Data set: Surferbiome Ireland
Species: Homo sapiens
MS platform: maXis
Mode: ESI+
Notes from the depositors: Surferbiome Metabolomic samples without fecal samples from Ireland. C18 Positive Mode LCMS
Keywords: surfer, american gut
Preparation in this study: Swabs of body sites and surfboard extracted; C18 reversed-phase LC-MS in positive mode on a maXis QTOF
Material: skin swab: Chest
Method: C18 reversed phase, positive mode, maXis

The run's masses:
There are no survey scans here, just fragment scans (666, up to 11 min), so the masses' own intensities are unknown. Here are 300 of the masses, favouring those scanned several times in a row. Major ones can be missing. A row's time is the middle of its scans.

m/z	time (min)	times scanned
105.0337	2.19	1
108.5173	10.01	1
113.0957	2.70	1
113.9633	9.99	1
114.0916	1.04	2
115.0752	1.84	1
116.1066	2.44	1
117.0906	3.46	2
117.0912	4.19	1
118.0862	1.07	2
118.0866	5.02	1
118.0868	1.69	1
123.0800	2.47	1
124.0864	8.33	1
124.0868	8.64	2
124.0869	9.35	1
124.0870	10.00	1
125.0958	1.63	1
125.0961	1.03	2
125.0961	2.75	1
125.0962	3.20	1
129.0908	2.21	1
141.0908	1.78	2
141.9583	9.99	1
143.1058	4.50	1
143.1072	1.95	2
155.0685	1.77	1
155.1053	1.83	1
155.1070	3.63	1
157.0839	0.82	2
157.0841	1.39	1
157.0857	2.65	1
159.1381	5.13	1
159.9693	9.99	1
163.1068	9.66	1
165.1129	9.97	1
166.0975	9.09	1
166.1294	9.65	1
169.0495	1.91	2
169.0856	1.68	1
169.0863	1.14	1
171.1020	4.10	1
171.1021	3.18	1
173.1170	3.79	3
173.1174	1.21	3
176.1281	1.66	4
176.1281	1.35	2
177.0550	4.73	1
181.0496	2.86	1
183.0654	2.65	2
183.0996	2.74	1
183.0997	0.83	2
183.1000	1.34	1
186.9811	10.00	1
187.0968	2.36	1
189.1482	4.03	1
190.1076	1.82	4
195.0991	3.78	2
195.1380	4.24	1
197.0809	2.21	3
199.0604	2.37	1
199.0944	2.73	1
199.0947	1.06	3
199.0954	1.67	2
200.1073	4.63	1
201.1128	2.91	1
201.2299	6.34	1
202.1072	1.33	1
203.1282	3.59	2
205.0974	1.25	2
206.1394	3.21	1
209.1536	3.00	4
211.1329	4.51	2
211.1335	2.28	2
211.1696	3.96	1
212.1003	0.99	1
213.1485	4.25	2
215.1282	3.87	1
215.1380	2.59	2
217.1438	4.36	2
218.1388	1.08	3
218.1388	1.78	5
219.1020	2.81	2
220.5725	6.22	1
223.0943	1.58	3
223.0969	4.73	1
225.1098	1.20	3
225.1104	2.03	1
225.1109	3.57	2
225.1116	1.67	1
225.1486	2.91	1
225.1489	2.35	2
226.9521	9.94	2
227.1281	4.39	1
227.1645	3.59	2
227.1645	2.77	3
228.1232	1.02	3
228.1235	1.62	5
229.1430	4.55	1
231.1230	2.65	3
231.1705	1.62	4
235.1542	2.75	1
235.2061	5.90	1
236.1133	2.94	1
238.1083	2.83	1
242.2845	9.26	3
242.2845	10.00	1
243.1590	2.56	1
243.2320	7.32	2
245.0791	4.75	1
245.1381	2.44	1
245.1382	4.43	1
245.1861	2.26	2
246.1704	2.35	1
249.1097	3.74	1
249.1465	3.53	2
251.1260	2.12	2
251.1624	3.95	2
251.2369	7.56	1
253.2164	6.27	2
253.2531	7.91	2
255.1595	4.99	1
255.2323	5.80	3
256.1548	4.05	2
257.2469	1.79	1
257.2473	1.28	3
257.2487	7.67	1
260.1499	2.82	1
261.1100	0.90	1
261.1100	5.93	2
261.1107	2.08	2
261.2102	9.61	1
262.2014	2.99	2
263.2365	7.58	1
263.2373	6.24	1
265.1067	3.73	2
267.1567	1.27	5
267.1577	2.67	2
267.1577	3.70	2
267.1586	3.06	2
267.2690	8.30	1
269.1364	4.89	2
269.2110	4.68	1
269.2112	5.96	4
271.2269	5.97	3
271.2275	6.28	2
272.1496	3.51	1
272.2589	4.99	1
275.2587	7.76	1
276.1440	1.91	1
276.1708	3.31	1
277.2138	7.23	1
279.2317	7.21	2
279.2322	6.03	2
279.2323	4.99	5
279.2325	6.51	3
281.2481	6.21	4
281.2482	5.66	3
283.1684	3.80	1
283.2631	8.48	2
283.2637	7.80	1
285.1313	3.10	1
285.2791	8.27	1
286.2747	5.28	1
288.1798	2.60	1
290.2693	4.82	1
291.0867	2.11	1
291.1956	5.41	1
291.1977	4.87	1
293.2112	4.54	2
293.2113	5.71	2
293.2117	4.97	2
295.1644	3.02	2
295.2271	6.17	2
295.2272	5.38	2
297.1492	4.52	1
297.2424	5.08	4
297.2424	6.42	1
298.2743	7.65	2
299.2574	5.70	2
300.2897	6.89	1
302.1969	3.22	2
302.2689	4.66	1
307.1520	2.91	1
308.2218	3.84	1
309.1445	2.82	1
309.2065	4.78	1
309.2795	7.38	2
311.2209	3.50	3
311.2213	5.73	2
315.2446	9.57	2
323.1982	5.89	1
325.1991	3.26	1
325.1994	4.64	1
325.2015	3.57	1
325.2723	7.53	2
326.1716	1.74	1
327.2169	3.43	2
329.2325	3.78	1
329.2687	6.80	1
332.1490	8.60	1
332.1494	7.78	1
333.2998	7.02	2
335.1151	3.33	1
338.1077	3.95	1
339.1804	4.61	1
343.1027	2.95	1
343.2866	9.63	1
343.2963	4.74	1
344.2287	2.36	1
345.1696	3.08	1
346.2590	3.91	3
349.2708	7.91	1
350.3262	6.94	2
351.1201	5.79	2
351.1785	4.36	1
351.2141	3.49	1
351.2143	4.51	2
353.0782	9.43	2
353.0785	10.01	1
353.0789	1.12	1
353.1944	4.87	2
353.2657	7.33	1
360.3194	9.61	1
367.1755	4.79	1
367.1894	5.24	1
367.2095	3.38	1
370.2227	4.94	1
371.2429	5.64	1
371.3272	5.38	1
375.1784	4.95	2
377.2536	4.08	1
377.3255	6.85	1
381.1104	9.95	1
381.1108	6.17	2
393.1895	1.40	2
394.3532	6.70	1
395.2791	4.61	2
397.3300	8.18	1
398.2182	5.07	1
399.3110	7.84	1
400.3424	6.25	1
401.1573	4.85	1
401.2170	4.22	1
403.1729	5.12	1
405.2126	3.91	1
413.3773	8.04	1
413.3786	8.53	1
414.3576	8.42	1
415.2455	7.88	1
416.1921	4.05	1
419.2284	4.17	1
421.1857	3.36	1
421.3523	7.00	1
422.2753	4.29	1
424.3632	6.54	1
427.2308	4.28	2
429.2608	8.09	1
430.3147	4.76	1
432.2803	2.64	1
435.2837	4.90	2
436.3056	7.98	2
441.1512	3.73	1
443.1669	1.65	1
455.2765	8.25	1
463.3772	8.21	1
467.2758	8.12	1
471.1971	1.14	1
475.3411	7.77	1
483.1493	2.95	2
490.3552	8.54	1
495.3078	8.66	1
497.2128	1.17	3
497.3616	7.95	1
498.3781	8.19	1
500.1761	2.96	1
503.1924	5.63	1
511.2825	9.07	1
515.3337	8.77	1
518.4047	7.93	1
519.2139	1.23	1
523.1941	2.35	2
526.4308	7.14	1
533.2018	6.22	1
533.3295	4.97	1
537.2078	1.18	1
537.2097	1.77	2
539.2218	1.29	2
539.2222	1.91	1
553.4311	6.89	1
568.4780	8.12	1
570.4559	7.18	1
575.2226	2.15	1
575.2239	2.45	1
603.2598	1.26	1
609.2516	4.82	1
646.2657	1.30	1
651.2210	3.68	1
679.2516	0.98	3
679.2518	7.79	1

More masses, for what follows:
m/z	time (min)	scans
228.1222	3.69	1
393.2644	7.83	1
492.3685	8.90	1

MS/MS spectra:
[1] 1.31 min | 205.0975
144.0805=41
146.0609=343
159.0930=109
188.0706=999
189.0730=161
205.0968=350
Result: Likely Tryptophan, NC(Cc1c[nH]c2ccccc12)C(=O)O (C11H12N2O2, [M+H]+). (p = 0.87). Class: Indoles and derivatives. A better scan would help confirm this.
Chance of each structure for C11H12N2O2 [M+H]+: Tryptophan, NC(Cc1c[nH]c2ccccc12)C(=O)O 0.87; other 0.13
Annotated peaks: 144.0805 C10H10N+; 146.0609 C9H8NO+; 188.0706 C11H10NO2+; 205.0968 C11H13N2O2+ (precursor)

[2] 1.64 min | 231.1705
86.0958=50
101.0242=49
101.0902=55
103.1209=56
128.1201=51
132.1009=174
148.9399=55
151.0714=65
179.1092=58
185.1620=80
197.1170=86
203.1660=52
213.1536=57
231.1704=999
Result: Likely formula C11H22N2O3 ([M+H]+, ion C11H23N2O3+).

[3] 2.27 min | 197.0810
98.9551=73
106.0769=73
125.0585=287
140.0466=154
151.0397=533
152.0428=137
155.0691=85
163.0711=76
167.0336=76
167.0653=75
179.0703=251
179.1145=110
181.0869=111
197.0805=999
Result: Likely formula C10H12O4 ([M+H]+, ion C10H13O4+).

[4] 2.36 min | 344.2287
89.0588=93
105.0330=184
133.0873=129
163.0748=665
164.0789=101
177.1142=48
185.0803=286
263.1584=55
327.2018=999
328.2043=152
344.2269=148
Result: Likely heptaethylene glycol, OCCOCCOCCOCCOCCOCCOCCO (C14H30O8, [M+NH4]+). (p = 0.89). Class: Organooxygen compounds.
Chance of each structure for C14H30O8 [M+NH4]+: heptaethylene glycol, OCCOCCOCCOCCOCCOCCOCCO 0.89; other 0.11
Annotated peaks: 89.0588 C4H9O2+ (piece *CCOCCO); 105.0330 C7H5O+; 163.0748 C10H11O2+; 185.0803 C9H13O4+; 327.2018 C14H31O8+; 344.2269 C14H34NO8+ (precursor)

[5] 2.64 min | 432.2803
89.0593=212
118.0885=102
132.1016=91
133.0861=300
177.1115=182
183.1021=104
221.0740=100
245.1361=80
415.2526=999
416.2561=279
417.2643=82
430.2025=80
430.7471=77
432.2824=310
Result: Likely Nonaethylene glycol, OCCOCCOCCOCCOCCOCCOCCOCCOCCO (C18H38O10, [M+NH4]+). (p = 0.77). Class: Organooxygen compounds. A better scan would help confirm this.
Chance of each structure for C18H38O10 [M+NH4]+: Nonaethylene glycol, OCCOCCOCCOCCOCCOCCOCCOCCOCCO 0.77; other 0.23
Annotated peaks: 89.0593 C4H9O2+ (piece *CCOCCO); 133.0861 C6H13O3+ (piece *CCOCCOCCO); 177.1115 C8H17O4+ (piece *CCOCCOCCOCCO); 183.1021 C10H15O3+; 415.2526 C18H39O10+; 432.2824 C18H42NO10+ (precursor)

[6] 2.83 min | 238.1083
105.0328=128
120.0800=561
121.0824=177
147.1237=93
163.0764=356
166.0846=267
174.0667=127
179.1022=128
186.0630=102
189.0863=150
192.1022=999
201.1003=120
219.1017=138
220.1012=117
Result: Tentatively N-lactoyl-phenylalanine, CC(O)C(=O)NC(Cc1ccccc1)C(=O)O or a related isomer (C12H15NO4, [M+H]+). (p = 0.57). Class: Carboxylic acids and derivatives.
Chance of each structure for C12H15NO4 [M+H]+: N-lactoyl-phenylalanine, CC(O)C(=O)NC(Cc1ccccc1)C(=O)O 0.43; 2-[(2-methoxyacetyl)amino]-3-phenylpropanoic acid, COCC(=O)NC(Cc1ccccc1)C(=O)O 0.06; COc1cc2c(cc1OC)CC(C(=O)O)NC2 0.04; other 0.47
Annotated peaks: 105.0328 C7H5O+; 120.0800 C8H10N+; 174.0667 C11H10O2+•; 192.1022 C11H14NO2+

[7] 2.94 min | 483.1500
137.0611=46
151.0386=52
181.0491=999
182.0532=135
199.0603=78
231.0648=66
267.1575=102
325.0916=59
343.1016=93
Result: Tentatively 4-Hydroxy-2-methoxyphenol 1-O-(6-O-syringoyl)glucoside, COc1cc(O)ccc1OC1OC(COC(=O)c2cc(OC)c(O)c(OC)c2)C(O)C(O)C1O or a related isomer (C22H26O12, [M+H]+). (p = 0.51). Class: Tannins.
Chance of each structure for C22H26O12 [M+H]+: 4-Hydroxy-2-methoxyphenol 1-O-(6-O-syringoyl)glucoside, COc1cc(O)ccc1OC1OC(COC(=O)c2cc(OC)c(O)c(OC)c2)C(O)C(O)C1O 0.20; COc1cc(OC2OC(COC(=O)c3cc(OC)c(O)c(OC)c3)C(O)C(O)C2O)ccc1O 0.11; other 0.69
Annotated peaks: 151.0386 C8H7O3+; 181.0491 C9H9O4+; 199.0603 C9H11O5+; 231.0648 C13H11O4+; 267.1575 C15H23O4+; 325.0916 C15H17O8+; 343.1016 C15H19O9+

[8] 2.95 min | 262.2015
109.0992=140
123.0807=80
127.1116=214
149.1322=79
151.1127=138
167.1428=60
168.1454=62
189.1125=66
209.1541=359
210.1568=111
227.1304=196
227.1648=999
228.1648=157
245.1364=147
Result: Likely formula C13H24O4 ([M+NH4]+, ion C13H28NO4+). (p = 0.96).
Annotated peaks: 123.0807 C8H11O+; 127.1116 C8H15O+; 149.1322 C11H17+; 151.1127 C10H15O+; 167.1428 C11H19O+; 189.1125 C9H17O4+; 209.1541 C13H21O2+; 227.1648 C13H23O3+

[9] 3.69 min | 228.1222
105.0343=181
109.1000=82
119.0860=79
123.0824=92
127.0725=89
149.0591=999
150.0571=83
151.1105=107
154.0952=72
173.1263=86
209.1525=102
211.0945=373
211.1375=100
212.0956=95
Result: Tentatively 2-(2-Hydroxyethoxy)ethyl benzoate, O=C(OCCOCCO)c1ccccc1 (C11H14O4, [M+NH4]+). (p = 0.69). Class: Benzene and substituted derivatives. A better scan would help confirm this.
Chance of each structure for C11H14O4 [M+NH4]+: 2-(2-Hydroxyethoxy)ethyl benzoate, O=C(OCCOCCO)c1ccccc1 0.69; other 0.31
Annotated peaks: 105.0343 C7H5O+; 119.0860 C9H11+; 149.0591 C9H9O2+

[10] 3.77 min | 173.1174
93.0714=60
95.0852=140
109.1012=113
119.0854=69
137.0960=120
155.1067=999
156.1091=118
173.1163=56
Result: Likely formula C9H16O3 ([M+H]+, ion C9H17O3+). (p = 0.96).
Chance of each structure for C9H16O3 [M+H]+: 4-oxononanoic acid, CCCCCC(=O)CCC(=O)O 0.20; 6-(2-hydroxybutyl)oxan-2-one, CCC(O)CC1CCCC(=O)O1 0.06; other 0.74
Annotated peaks: 95.0852 C7H11+; 109.1012 C8H13+; 119.0854 C9H11+; 137.0960 C9H13O+; 155.1067 C9H15O2+; 173.1163 C9H17O3+ (precursor)

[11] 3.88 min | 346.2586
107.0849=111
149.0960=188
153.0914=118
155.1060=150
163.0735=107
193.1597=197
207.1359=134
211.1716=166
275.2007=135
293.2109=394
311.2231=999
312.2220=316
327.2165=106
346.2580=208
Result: Likely formula C18H32O5 ([M+NH4]+, ion C18H36NO5+). (p = 0.92).
Annotated peaks: 107.0849 C8H11+; 149.0960 C10H13O+; 153.0914 C9H13O2+; 155.1060 C9H15O2+; 275.2007 C18H27O2+; 293.2109 C18H29O3+; 311.2231 C18H31O4+

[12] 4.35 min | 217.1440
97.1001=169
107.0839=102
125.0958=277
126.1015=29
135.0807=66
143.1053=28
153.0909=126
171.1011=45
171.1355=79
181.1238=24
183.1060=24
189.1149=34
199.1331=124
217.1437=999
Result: Tentatively azelaic acid monoethyl ester, CCOC(=O)CCCCCCCC(=O)O (C11H20O4, [M+H]+). A better scan would help confirm this. (p = 0.65).
Chance of each structure for C11H20O4 [M+H]+: azelaic acid monoethyl ester, CCOC(=O)CCCCCCCC(=O)O 0.65; other 0.35
Annotated peaks: 125.0958 C8H13O+; 135.0807 C9H11O+; 153.0909 C9H13O2+; 171.1011 C9H15O3+; 199.1331 C11H19O3+; 217.1437 C11H21O4+ (precursor)

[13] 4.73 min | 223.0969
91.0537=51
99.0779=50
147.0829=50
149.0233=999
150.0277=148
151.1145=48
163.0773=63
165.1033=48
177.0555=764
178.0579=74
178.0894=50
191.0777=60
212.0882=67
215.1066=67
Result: Likely Diethyl phthalate, CCOC(=O)c1ccccc1C(=O)OCC (C12H14O4, [M+H]+). A better scan would help confirm this. (p = 0.80).
Chance of each structure for C12H14O4 [M+H]+: Diethyl phthalate, CCOC(=O)c1ccccc1C(=O)OCC 0.80; other 0.20
Annotated peaks: 91.0537 C7H7+; 149.0233 C8H5O3+; 177.0555 C10H9O3+

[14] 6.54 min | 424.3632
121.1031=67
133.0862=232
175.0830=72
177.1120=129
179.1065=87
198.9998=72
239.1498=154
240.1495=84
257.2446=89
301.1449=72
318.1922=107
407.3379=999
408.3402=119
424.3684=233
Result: Likely Laureth-5, CCCCCCCCCCCCOCCOCCOCCOCCOCCO or a close isomer (C22H46O6, [M+NH4]+). (p = 0.83).
Annotated peaks: 179.1065 C11H15O2+; 239.1498 C10H23O6+; 407.3379 C22H47O6+

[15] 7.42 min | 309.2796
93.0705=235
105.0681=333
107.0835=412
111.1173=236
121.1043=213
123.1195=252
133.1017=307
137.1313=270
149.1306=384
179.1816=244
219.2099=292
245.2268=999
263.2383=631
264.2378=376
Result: A weak lead: FA 18:2 ethyl ester, C20H36O2, [M+H]+.

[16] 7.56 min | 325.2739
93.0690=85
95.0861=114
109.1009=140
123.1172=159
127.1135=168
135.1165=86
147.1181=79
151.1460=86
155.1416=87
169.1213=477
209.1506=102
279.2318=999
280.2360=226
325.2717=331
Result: A weak lead: FA 18:2;O ethyl ester, C20H36O3, [M+H]+. (p = 0.55).
Annotated peaks: 93.0690 C7H9+; 95.0861 C7H11+; 109.1009 C8H13+; 123.1172 C9H15+; 135.1165 C10H15+; 169.1213 C10H17O2+; 279.2318 C18H31O2+; 325.2717 C20H37O3+ (precursor)

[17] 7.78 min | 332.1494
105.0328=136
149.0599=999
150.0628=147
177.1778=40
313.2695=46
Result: Likely Diethylene glycol dibenzoate, O=C(OCCOCCOC(=O)c1ccccc1)c1ccccc1 (C18H18O5, [M+NH4]+). A better scan would help confirm this. (p = 0.73).
Chance of each structure for C18H18O5 [M+NH4]+: Diethylene glycol dibenzoate, O=C(OCCOCCOC(=O)c1ccccc1)c1ccccc1 0.73; other 0.27
Annotated peaks: 105.0328 C7H5O+ benzoyl; 149.0599 C9H9O2+ (piece *CCOC(=O)c1ccccc1)

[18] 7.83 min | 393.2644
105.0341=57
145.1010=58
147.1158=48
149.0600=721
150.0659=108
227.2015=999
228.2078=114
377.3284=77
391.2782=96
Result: Likely 2-(2-dodecanoyloxyethoxy)ethyl benzoate, CCCCCCCCCCCC(=O)OCCOCCOC(=O)c1ccccc1 or a close isomer (C23H36O5, [M+H]+). (p = 0.72).
Annotated peaks: 105.0341 C7H5O+; 145.1010 C11H13+; 147.1158 C11H15+; 149.0600 C9H9O2+; 227.2015 C14H27O2+

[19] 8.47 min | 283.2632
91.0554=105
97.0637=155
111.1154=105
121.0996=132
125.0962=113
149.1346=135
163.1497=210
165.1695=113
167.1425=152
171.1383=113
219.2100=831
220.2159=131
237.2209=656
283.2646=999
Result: Probably FA 16:1 ethyl ester, C18H34O2, as [M+H]+. (p = 0.74).
Annotated peaks: 125.0962 C8H13O+; 167.1425 C11H19O+; 171.1383 C10H19O2+; 219.2100 C16H27+; 237.2209 C16H29O+; 283.2646 C18H35O2+ (precursor)

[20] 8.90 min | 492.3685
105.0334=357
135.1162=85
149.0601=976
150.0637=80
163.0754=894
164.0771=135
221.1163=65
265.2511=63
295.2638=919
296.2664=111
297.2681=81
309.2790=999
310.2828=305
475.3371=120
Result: Tentatively 2-[2-[(Z)-octadec-9-enoyl]oxyethoxy]ethyl benzoate, CCCCCCCCC=CCCCCCCCC(=O)OCCOCCOC(=O)c1ccccc1 or a related isomer (C29H46O5, [M+NH4]+). (p = 0.64).
Annotated peaks: 105.0334 C7H5O+; 135.1162 C10H15+; 149.0601 C9H9O2+; 163.0754 C10H11O2+; 221.1163 C13H17O3+; 265.2511 C18H33O+; 295.2638 C19H35O2+; 309.2790 C20H37O2+

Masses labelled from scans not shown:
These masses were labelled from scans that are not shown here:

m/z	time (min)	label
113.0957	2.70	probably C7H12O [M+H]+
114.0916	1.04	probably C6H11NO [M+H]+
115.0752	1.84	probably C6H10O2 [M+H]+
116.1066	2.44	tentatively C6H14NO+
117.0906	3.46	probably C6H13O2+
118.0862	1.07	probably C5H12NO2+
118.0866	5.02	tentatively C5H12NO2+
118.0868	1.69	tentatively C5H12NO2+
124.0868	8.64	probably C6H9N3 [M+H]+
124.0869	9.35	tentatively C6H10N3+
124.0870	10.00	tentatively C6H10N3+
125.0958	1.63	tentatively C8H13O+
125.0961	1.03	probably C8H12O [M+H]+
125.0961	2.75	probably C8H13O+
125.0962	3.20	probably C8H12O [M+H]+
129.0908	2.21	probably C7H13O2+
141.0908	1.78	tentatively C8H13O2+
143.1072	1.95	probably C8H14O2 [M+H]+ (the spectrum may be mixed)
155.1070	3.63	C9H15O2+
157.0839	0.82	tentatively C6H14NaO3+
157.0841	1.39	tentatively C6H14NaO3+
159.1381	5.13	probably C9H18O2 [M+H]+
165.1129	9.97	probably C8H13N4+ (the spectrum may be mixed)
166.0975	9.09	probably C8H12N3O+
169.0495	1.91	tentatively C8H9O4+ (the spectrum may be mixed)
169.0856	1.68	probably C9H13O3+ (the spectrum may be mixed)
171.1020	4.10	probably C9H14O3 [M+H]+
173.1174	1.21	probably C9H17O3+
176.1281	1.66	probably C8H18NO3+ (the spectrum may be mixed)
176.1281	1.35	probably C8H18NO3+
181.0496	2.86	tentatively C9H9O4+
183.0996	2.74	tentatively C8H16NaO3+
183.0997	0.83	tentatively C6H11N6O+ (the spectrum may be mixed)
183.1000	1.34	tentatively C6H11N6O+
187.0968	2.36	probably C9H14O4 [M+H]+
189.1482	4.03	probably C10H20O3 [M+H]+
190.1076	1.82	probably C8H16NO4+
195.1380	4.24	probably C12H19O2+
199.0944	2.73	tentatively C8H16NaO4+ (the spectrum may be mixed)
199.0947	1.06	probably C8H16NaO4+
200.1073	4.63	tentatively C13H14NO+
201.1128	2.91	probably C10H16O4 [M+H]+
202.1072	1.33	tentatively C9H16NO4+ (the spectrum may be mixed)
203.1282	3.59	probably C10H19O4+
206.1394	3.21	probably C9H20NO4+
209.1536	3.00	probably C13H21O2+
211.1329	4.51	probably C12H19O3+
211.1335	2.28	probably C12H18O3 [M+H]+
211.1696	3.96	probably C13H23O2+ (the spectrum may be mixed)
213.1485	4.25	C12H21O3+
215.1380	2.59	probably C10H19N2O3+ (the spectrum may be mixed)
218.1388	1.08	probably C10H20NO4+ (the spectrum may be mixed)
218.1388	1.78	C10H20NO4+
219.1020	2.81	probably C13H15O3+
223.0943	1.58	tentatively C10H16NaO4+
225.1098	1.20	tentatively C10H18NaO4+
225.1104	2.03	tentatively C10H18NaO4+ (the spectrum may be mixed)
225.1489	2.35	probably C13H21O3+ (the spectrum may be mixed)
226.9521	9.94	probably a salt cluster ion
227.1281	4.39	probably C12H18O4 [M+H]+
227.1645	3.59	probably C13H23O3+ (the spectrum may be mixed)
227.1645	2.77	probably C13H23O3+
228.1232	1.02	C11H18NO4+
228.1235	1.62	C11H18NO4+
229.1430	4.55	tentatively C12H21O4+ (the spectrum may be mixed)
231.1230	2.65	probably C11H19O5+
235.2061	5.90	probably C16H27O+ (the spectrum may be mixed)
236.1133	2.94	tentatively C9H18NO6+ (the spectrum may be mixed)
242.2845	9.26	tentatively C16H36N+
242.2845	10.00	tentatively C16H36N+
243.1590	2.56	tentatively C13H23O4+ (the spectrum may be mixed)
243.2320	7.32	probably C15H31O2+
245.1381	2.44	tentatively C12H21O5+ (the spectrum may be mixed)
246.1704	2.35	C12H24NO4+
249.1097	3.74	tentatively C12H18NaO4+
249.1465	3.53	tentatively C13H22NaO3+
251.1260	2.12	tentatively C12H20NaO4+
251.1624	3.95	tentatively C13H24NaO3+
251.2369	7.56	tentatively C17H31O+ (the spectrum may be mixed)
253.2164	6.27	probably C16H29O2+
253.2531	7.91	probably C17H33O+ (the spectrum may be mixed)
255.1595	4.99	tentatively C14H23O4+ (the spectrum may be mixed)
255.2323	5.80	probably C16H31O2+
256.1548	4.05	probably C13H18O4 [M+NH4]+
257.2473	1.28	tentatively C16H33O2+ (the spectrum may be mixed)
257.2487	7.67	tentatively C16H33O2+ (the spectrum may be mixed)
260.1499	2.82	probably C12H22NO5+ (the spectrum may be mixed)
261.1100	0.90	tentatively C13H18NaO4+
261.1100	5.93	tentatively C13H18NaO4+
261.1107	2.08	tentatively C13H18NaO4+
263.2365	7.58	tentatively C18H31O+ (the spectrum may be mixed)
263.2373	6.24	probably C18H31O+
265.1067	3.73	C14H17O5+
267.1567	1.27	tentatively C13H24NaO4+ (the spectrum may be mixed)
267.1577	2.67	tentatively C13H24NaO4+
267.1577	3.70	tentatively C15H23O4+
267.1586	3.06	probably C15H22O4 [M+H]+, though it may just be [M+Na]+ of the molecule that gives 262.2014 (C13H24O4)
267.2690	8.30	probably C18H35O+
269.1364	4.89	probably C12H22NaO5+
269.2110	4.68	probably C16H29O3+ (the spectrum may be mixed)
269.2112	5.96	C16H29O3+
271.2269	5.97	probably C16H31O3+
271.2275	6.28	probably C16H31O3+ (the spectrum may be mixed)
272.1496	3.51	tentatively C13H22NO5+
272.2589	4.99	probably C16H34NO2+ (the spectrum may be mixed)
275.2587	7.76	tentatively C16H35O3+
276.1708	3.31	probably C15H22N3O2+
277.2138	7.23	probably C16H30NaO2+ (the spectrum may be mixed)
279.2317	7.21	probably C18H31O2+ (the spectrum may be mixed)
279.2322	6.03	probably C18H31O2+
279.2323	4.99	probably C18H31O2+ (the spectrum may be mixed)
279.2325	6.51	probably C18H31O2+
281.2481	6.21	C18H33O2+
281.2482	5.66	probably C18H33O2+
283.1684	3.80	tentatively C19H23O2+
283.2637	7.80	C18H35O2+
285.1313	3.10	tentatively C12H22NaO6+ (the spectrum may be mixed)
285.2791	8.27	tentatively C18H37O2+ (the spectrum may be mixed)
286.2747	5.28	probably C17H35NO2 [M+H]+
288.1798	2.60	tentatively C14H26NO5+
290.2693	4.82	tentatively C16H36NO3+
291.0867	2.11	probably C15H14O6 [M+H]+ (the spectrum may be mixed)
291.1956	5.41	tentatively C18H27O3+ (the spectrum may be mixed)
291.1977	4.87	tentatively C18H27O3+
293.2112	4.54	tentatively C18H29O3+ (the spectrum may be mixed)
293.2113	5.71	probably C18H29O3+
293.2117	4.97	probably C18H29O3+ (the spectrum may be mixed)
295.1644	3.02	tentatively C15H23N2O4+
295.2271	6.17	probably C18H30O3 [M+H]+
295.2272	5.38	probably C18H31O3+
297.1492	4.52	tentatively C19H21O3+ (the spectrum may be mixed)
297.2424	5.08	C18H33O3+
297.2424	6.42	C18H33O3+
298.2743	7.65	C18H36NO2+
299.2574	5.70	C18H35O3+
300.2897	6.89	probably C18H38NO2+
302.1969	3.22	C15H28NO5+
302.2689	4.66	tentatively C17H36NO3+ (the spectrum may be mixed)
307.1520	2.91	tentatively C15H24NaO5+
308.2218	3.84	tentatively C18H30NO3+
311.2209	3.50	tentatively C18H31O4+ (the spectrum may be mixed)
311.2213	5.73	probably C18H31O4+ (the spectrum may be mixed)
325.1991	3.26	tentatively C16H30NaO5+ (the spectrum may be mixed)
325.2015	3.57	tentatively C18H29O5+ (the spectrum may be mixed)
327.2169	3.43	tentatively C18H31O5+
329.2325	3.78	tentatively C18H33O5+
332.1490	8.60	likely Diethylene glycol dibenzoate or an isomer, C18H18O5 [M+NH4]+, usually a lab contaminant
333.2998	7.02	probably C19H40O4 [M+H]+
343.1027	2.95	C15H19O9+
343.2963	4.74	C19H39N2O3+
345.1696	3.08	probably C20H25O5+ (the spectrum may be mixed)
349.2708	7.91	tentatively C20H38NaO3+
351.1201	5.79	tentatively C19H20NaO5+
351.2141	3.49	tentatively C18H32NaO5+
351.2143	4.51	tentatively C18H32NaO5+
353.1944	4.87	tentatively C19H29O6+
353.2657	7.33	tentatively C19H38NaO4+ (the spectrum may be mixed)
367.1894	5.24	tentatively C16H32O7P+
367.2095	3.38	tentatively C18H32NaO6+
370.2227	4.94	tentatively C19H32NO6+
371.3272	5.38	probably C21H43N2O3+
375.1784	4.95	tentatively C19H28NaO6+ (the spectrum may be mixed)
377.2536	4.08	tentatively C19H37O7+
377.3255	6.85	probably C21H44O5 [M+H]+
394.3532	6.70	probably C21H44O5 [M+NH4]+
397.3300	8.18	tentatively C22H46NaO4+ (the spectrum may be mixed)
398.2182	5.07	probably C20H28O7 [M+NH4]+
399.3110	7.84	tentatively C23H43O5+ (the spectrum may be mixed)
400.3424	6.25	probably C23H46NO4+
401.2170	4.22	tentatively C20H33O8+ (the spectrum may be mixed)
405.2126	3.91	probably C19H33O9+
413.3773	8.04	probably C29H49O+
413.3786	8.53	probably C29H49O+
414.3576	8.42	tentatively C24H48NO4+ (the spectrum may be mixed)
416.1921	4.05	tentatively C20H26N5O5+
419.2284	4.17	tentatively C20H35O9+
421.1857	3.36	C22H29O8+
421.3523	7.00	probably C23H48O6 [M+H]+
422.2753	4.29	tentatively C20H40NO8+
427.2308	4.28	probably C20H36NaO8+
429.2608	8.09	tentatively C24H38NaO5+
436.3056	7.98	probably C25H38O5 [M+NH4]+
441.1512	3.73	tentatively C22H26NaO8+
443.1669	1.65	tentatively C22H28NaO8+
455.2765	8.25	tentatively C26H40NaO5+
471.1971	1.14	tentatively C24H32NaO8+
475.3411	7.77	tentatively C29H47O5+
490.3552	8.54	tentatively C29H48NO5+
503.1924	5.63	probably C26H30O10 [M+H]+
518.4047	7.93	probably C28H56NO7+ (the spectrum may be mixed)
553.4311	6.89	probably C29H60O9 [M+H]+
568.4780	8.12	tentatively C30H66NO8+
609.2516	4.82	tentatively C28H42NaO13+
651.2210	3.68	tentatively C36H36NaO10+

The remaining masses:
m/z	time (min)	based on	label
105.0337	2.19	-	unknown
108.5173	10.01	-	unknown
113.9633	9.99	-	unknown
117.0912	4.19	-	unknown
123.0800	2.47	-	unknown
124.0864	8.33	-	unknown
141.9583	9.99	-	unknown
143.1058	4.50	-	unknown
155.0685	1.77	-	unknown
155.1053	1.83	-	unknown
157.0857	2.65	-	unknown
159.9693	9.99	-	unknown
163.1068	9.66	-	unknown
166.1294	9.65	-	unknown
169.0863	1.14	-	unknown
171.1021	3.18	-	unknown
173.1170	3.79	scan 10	probably C9H16O3 [M+H]+
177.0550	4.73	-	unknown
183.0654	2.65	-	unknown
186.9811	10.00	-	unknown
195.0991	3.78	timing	probably [M+Na]+ of the molecule that gives 173.1170 (C9H16O3)
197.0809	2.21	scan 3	probably C10H12O4 [M+H]+
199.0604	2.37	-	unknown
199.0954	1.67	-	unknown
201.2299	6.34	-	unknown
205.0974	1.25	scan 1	likely Tryptophan, C11H12N2O2 [M+H]+
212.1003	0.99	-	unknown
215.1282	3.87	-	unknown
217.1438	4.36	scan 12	tentatively azelaic acid monoethyl ester, C11H20O4 [M+H]+
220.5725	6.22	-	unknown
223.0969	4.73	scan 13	likely Diethyl phthalate, C12H14O4 [M+H]+, usually a lab contaminant
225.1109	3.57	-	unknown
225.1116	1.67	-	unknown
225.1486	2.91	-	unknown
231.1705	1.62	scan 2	probably C11H22N2O3 [M+H]+
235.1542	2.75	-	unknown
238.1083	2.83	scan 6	tentatively N-lactoyl-phenylalanine or an isomer, C12H15NO4 [M+H]+
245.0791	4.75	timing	probably [M+Na]+ of the molecule that gives 223.0969 (likely Diethyl phthalate), usually a lab contaminant
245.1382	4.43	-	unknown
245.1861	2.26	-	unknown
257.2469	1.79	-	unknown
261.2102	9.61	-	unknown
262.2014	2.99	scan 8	probably C13H24O4 [M+NH4]+
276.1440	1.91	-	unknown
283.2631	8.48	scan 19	likely FA 16:1 ethyl ester, C18H34O2 [M+H]+
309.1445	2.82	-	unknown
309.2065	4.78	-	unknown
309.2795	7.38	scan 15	tentatively FA 18:2 ethyl ester, C20H36O2 [M+H]+
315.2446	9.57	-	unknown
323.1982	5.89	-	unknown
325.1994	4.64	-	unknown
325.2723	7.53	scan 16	tentatively FA 18:2;O ethyl ester, C20H36O3 [M+H]+
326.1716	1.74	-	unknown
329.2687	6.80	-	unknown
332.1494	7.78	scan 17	likely Diethylene glycol dibenzoate, C18H18O5 [M+NH4]+, usually a lab contaminant
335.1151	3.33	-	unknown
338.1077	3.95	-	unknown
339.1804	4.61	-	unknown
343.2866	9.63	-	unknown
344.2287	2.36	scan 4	likely heptaethylene glycol, C14H30O8 [M+NH4]+, usually a lab contaminant
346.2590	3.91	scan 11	probably C18H32O5 [M+NH4]+
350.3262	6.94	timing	probably [M+NH4]+ of the molecule that gives 333.2998 (C19H40O4)
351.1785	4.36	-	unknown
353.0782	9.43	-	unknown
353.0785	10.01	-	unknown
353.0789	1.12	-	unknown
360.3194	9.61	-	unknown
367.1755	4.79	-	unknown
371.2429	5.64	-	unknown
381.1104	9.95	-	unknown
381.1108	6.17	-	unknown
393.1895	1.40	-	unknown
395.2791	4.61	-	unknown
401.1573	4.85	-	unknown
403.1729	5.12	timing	probably [M+Na]+ of the molecule that gives 398.2182 (C20H28O7)
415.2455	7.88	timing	probably [M+Na]+ of the molecule that gives 393.2644 (likely 2-(2-dodecanoyloxyethoxy)ethyl benzoate or an isomer), usually a lab contaminant
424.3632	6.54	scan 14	likely Laureth-5 or an isomer, C22H46O6 [M+NH4]+, usually a lab contaminant
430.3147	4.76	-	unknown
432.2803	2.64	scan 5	likely Nonaethylene glycol, C18H38O10 [M+NH4]+, usually a lab contaminant
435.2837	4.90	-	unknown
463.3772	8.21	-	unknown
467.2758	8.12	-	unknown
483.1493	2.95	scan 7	tentatively 4-Hydroxy-2-methoxyphenol 1-O-(6-O-syringoyl)glucoside or an isomer, C22H26O12 [M+H]+
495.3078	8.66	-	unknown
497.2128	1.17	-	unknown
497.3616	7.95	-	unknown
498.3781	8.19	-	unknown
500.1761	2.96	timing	probably [M+NH4]+ of the molecule that gives 483.1493 (C22H26O12)
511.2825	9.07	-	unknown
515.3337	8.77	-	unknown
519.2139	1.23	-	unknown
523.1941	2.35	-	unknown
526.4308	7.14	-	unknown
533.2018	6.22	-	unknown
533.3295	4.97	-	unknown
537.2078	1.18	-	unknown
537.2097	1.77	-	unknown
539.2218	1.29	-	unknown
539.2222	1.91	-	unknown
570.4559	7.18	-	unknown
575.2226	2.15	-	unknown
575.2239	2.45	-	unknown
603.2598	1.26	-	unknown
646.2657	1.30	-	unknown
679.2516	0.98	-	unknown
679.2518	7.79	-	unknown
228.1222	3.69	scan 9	tentatively 2-(2-Hydroxyethoxy)ethyl benzoate, C11H14O4 [M+NH4]+, usually a lab contaminant
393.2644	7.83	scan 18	likely 2-(2-dodecanoyloxyethoxy)ethyl benzoate or an isomer, C23H36O5 [M+H]+, usually a lab contaminant
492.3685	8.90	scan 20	tentatively 2-[2-[(Z)-octadec-9-enoyl]oxyethoxy]ethyl benzoate or an isomer, C29H46O5 [M+NH4]+, usually a lab contaminant

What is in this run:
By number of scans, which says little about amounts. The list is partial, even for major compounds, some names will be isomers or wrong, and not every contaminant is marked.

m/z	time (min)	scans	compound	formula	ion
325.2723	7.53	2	tentatively FA 18:2;O ethyl ester	C20H36O3	[M+H]+
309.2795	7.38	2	tentatively FA 18:2 ethyl ester	C20H36O2	[M+H]+
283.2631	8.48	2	likely FA 16:1 ethyl ester	C18H34O2	[M+H]+
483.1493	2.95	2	tentatively 4-Hydroxy-2-methoxyphenol 1-O-(6-O-syringoyl)glucoside or an isomer	C22H26O12	[M+H]+
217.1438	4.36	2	tentatively azelaic acid monoethyl ester	C11H20O4	[M+H]+
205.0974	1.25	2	likely Tryptophan	C11H12N2O2	[M+H]+
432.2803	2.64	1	likely Nonaethylene glycol, usually a lab contaminant	C18H38O10	[M+NH4]+
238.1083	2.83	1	tentatively N-lactoyl-phenylalanine or an isomer	C12H15NO4	[M+H]+
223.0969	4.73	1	likely Diethyl phthalate, usually a lab contaminant	C12H14O4	[M+H]+
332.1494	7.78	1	likely Diethylene glycol dibenzoate, usually a lab contaminant	C18H18O5	[M+NH4]+
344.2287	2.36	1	likely heptaethylene glycol, usually a lab contaminant	C14H30O8	[M+NH4]+
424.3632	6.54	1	likely Laureth-5 or an isomer, usually a lab contaminant	C22H46O6	[M+NH4]+
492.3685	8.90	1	tentatively 2-[2-[(Z)-octadec-9-enoyl]oxyethoxy]ethyl benzoate or an isomer, usually a lab contaminant	C29H46O5	[M+NH4]+
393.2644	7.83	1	likely 2-(2-dodecanoyloxyethoxy)ethyl benzoate or an isomer, usually a lab contaminant	C23H36O5	[M+H]+
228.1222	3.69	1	tentatively 2-(2-Hydroxyethoxy)ethyl benzoate, usually a lab contaminant	C11H14O4	[M+NH4]+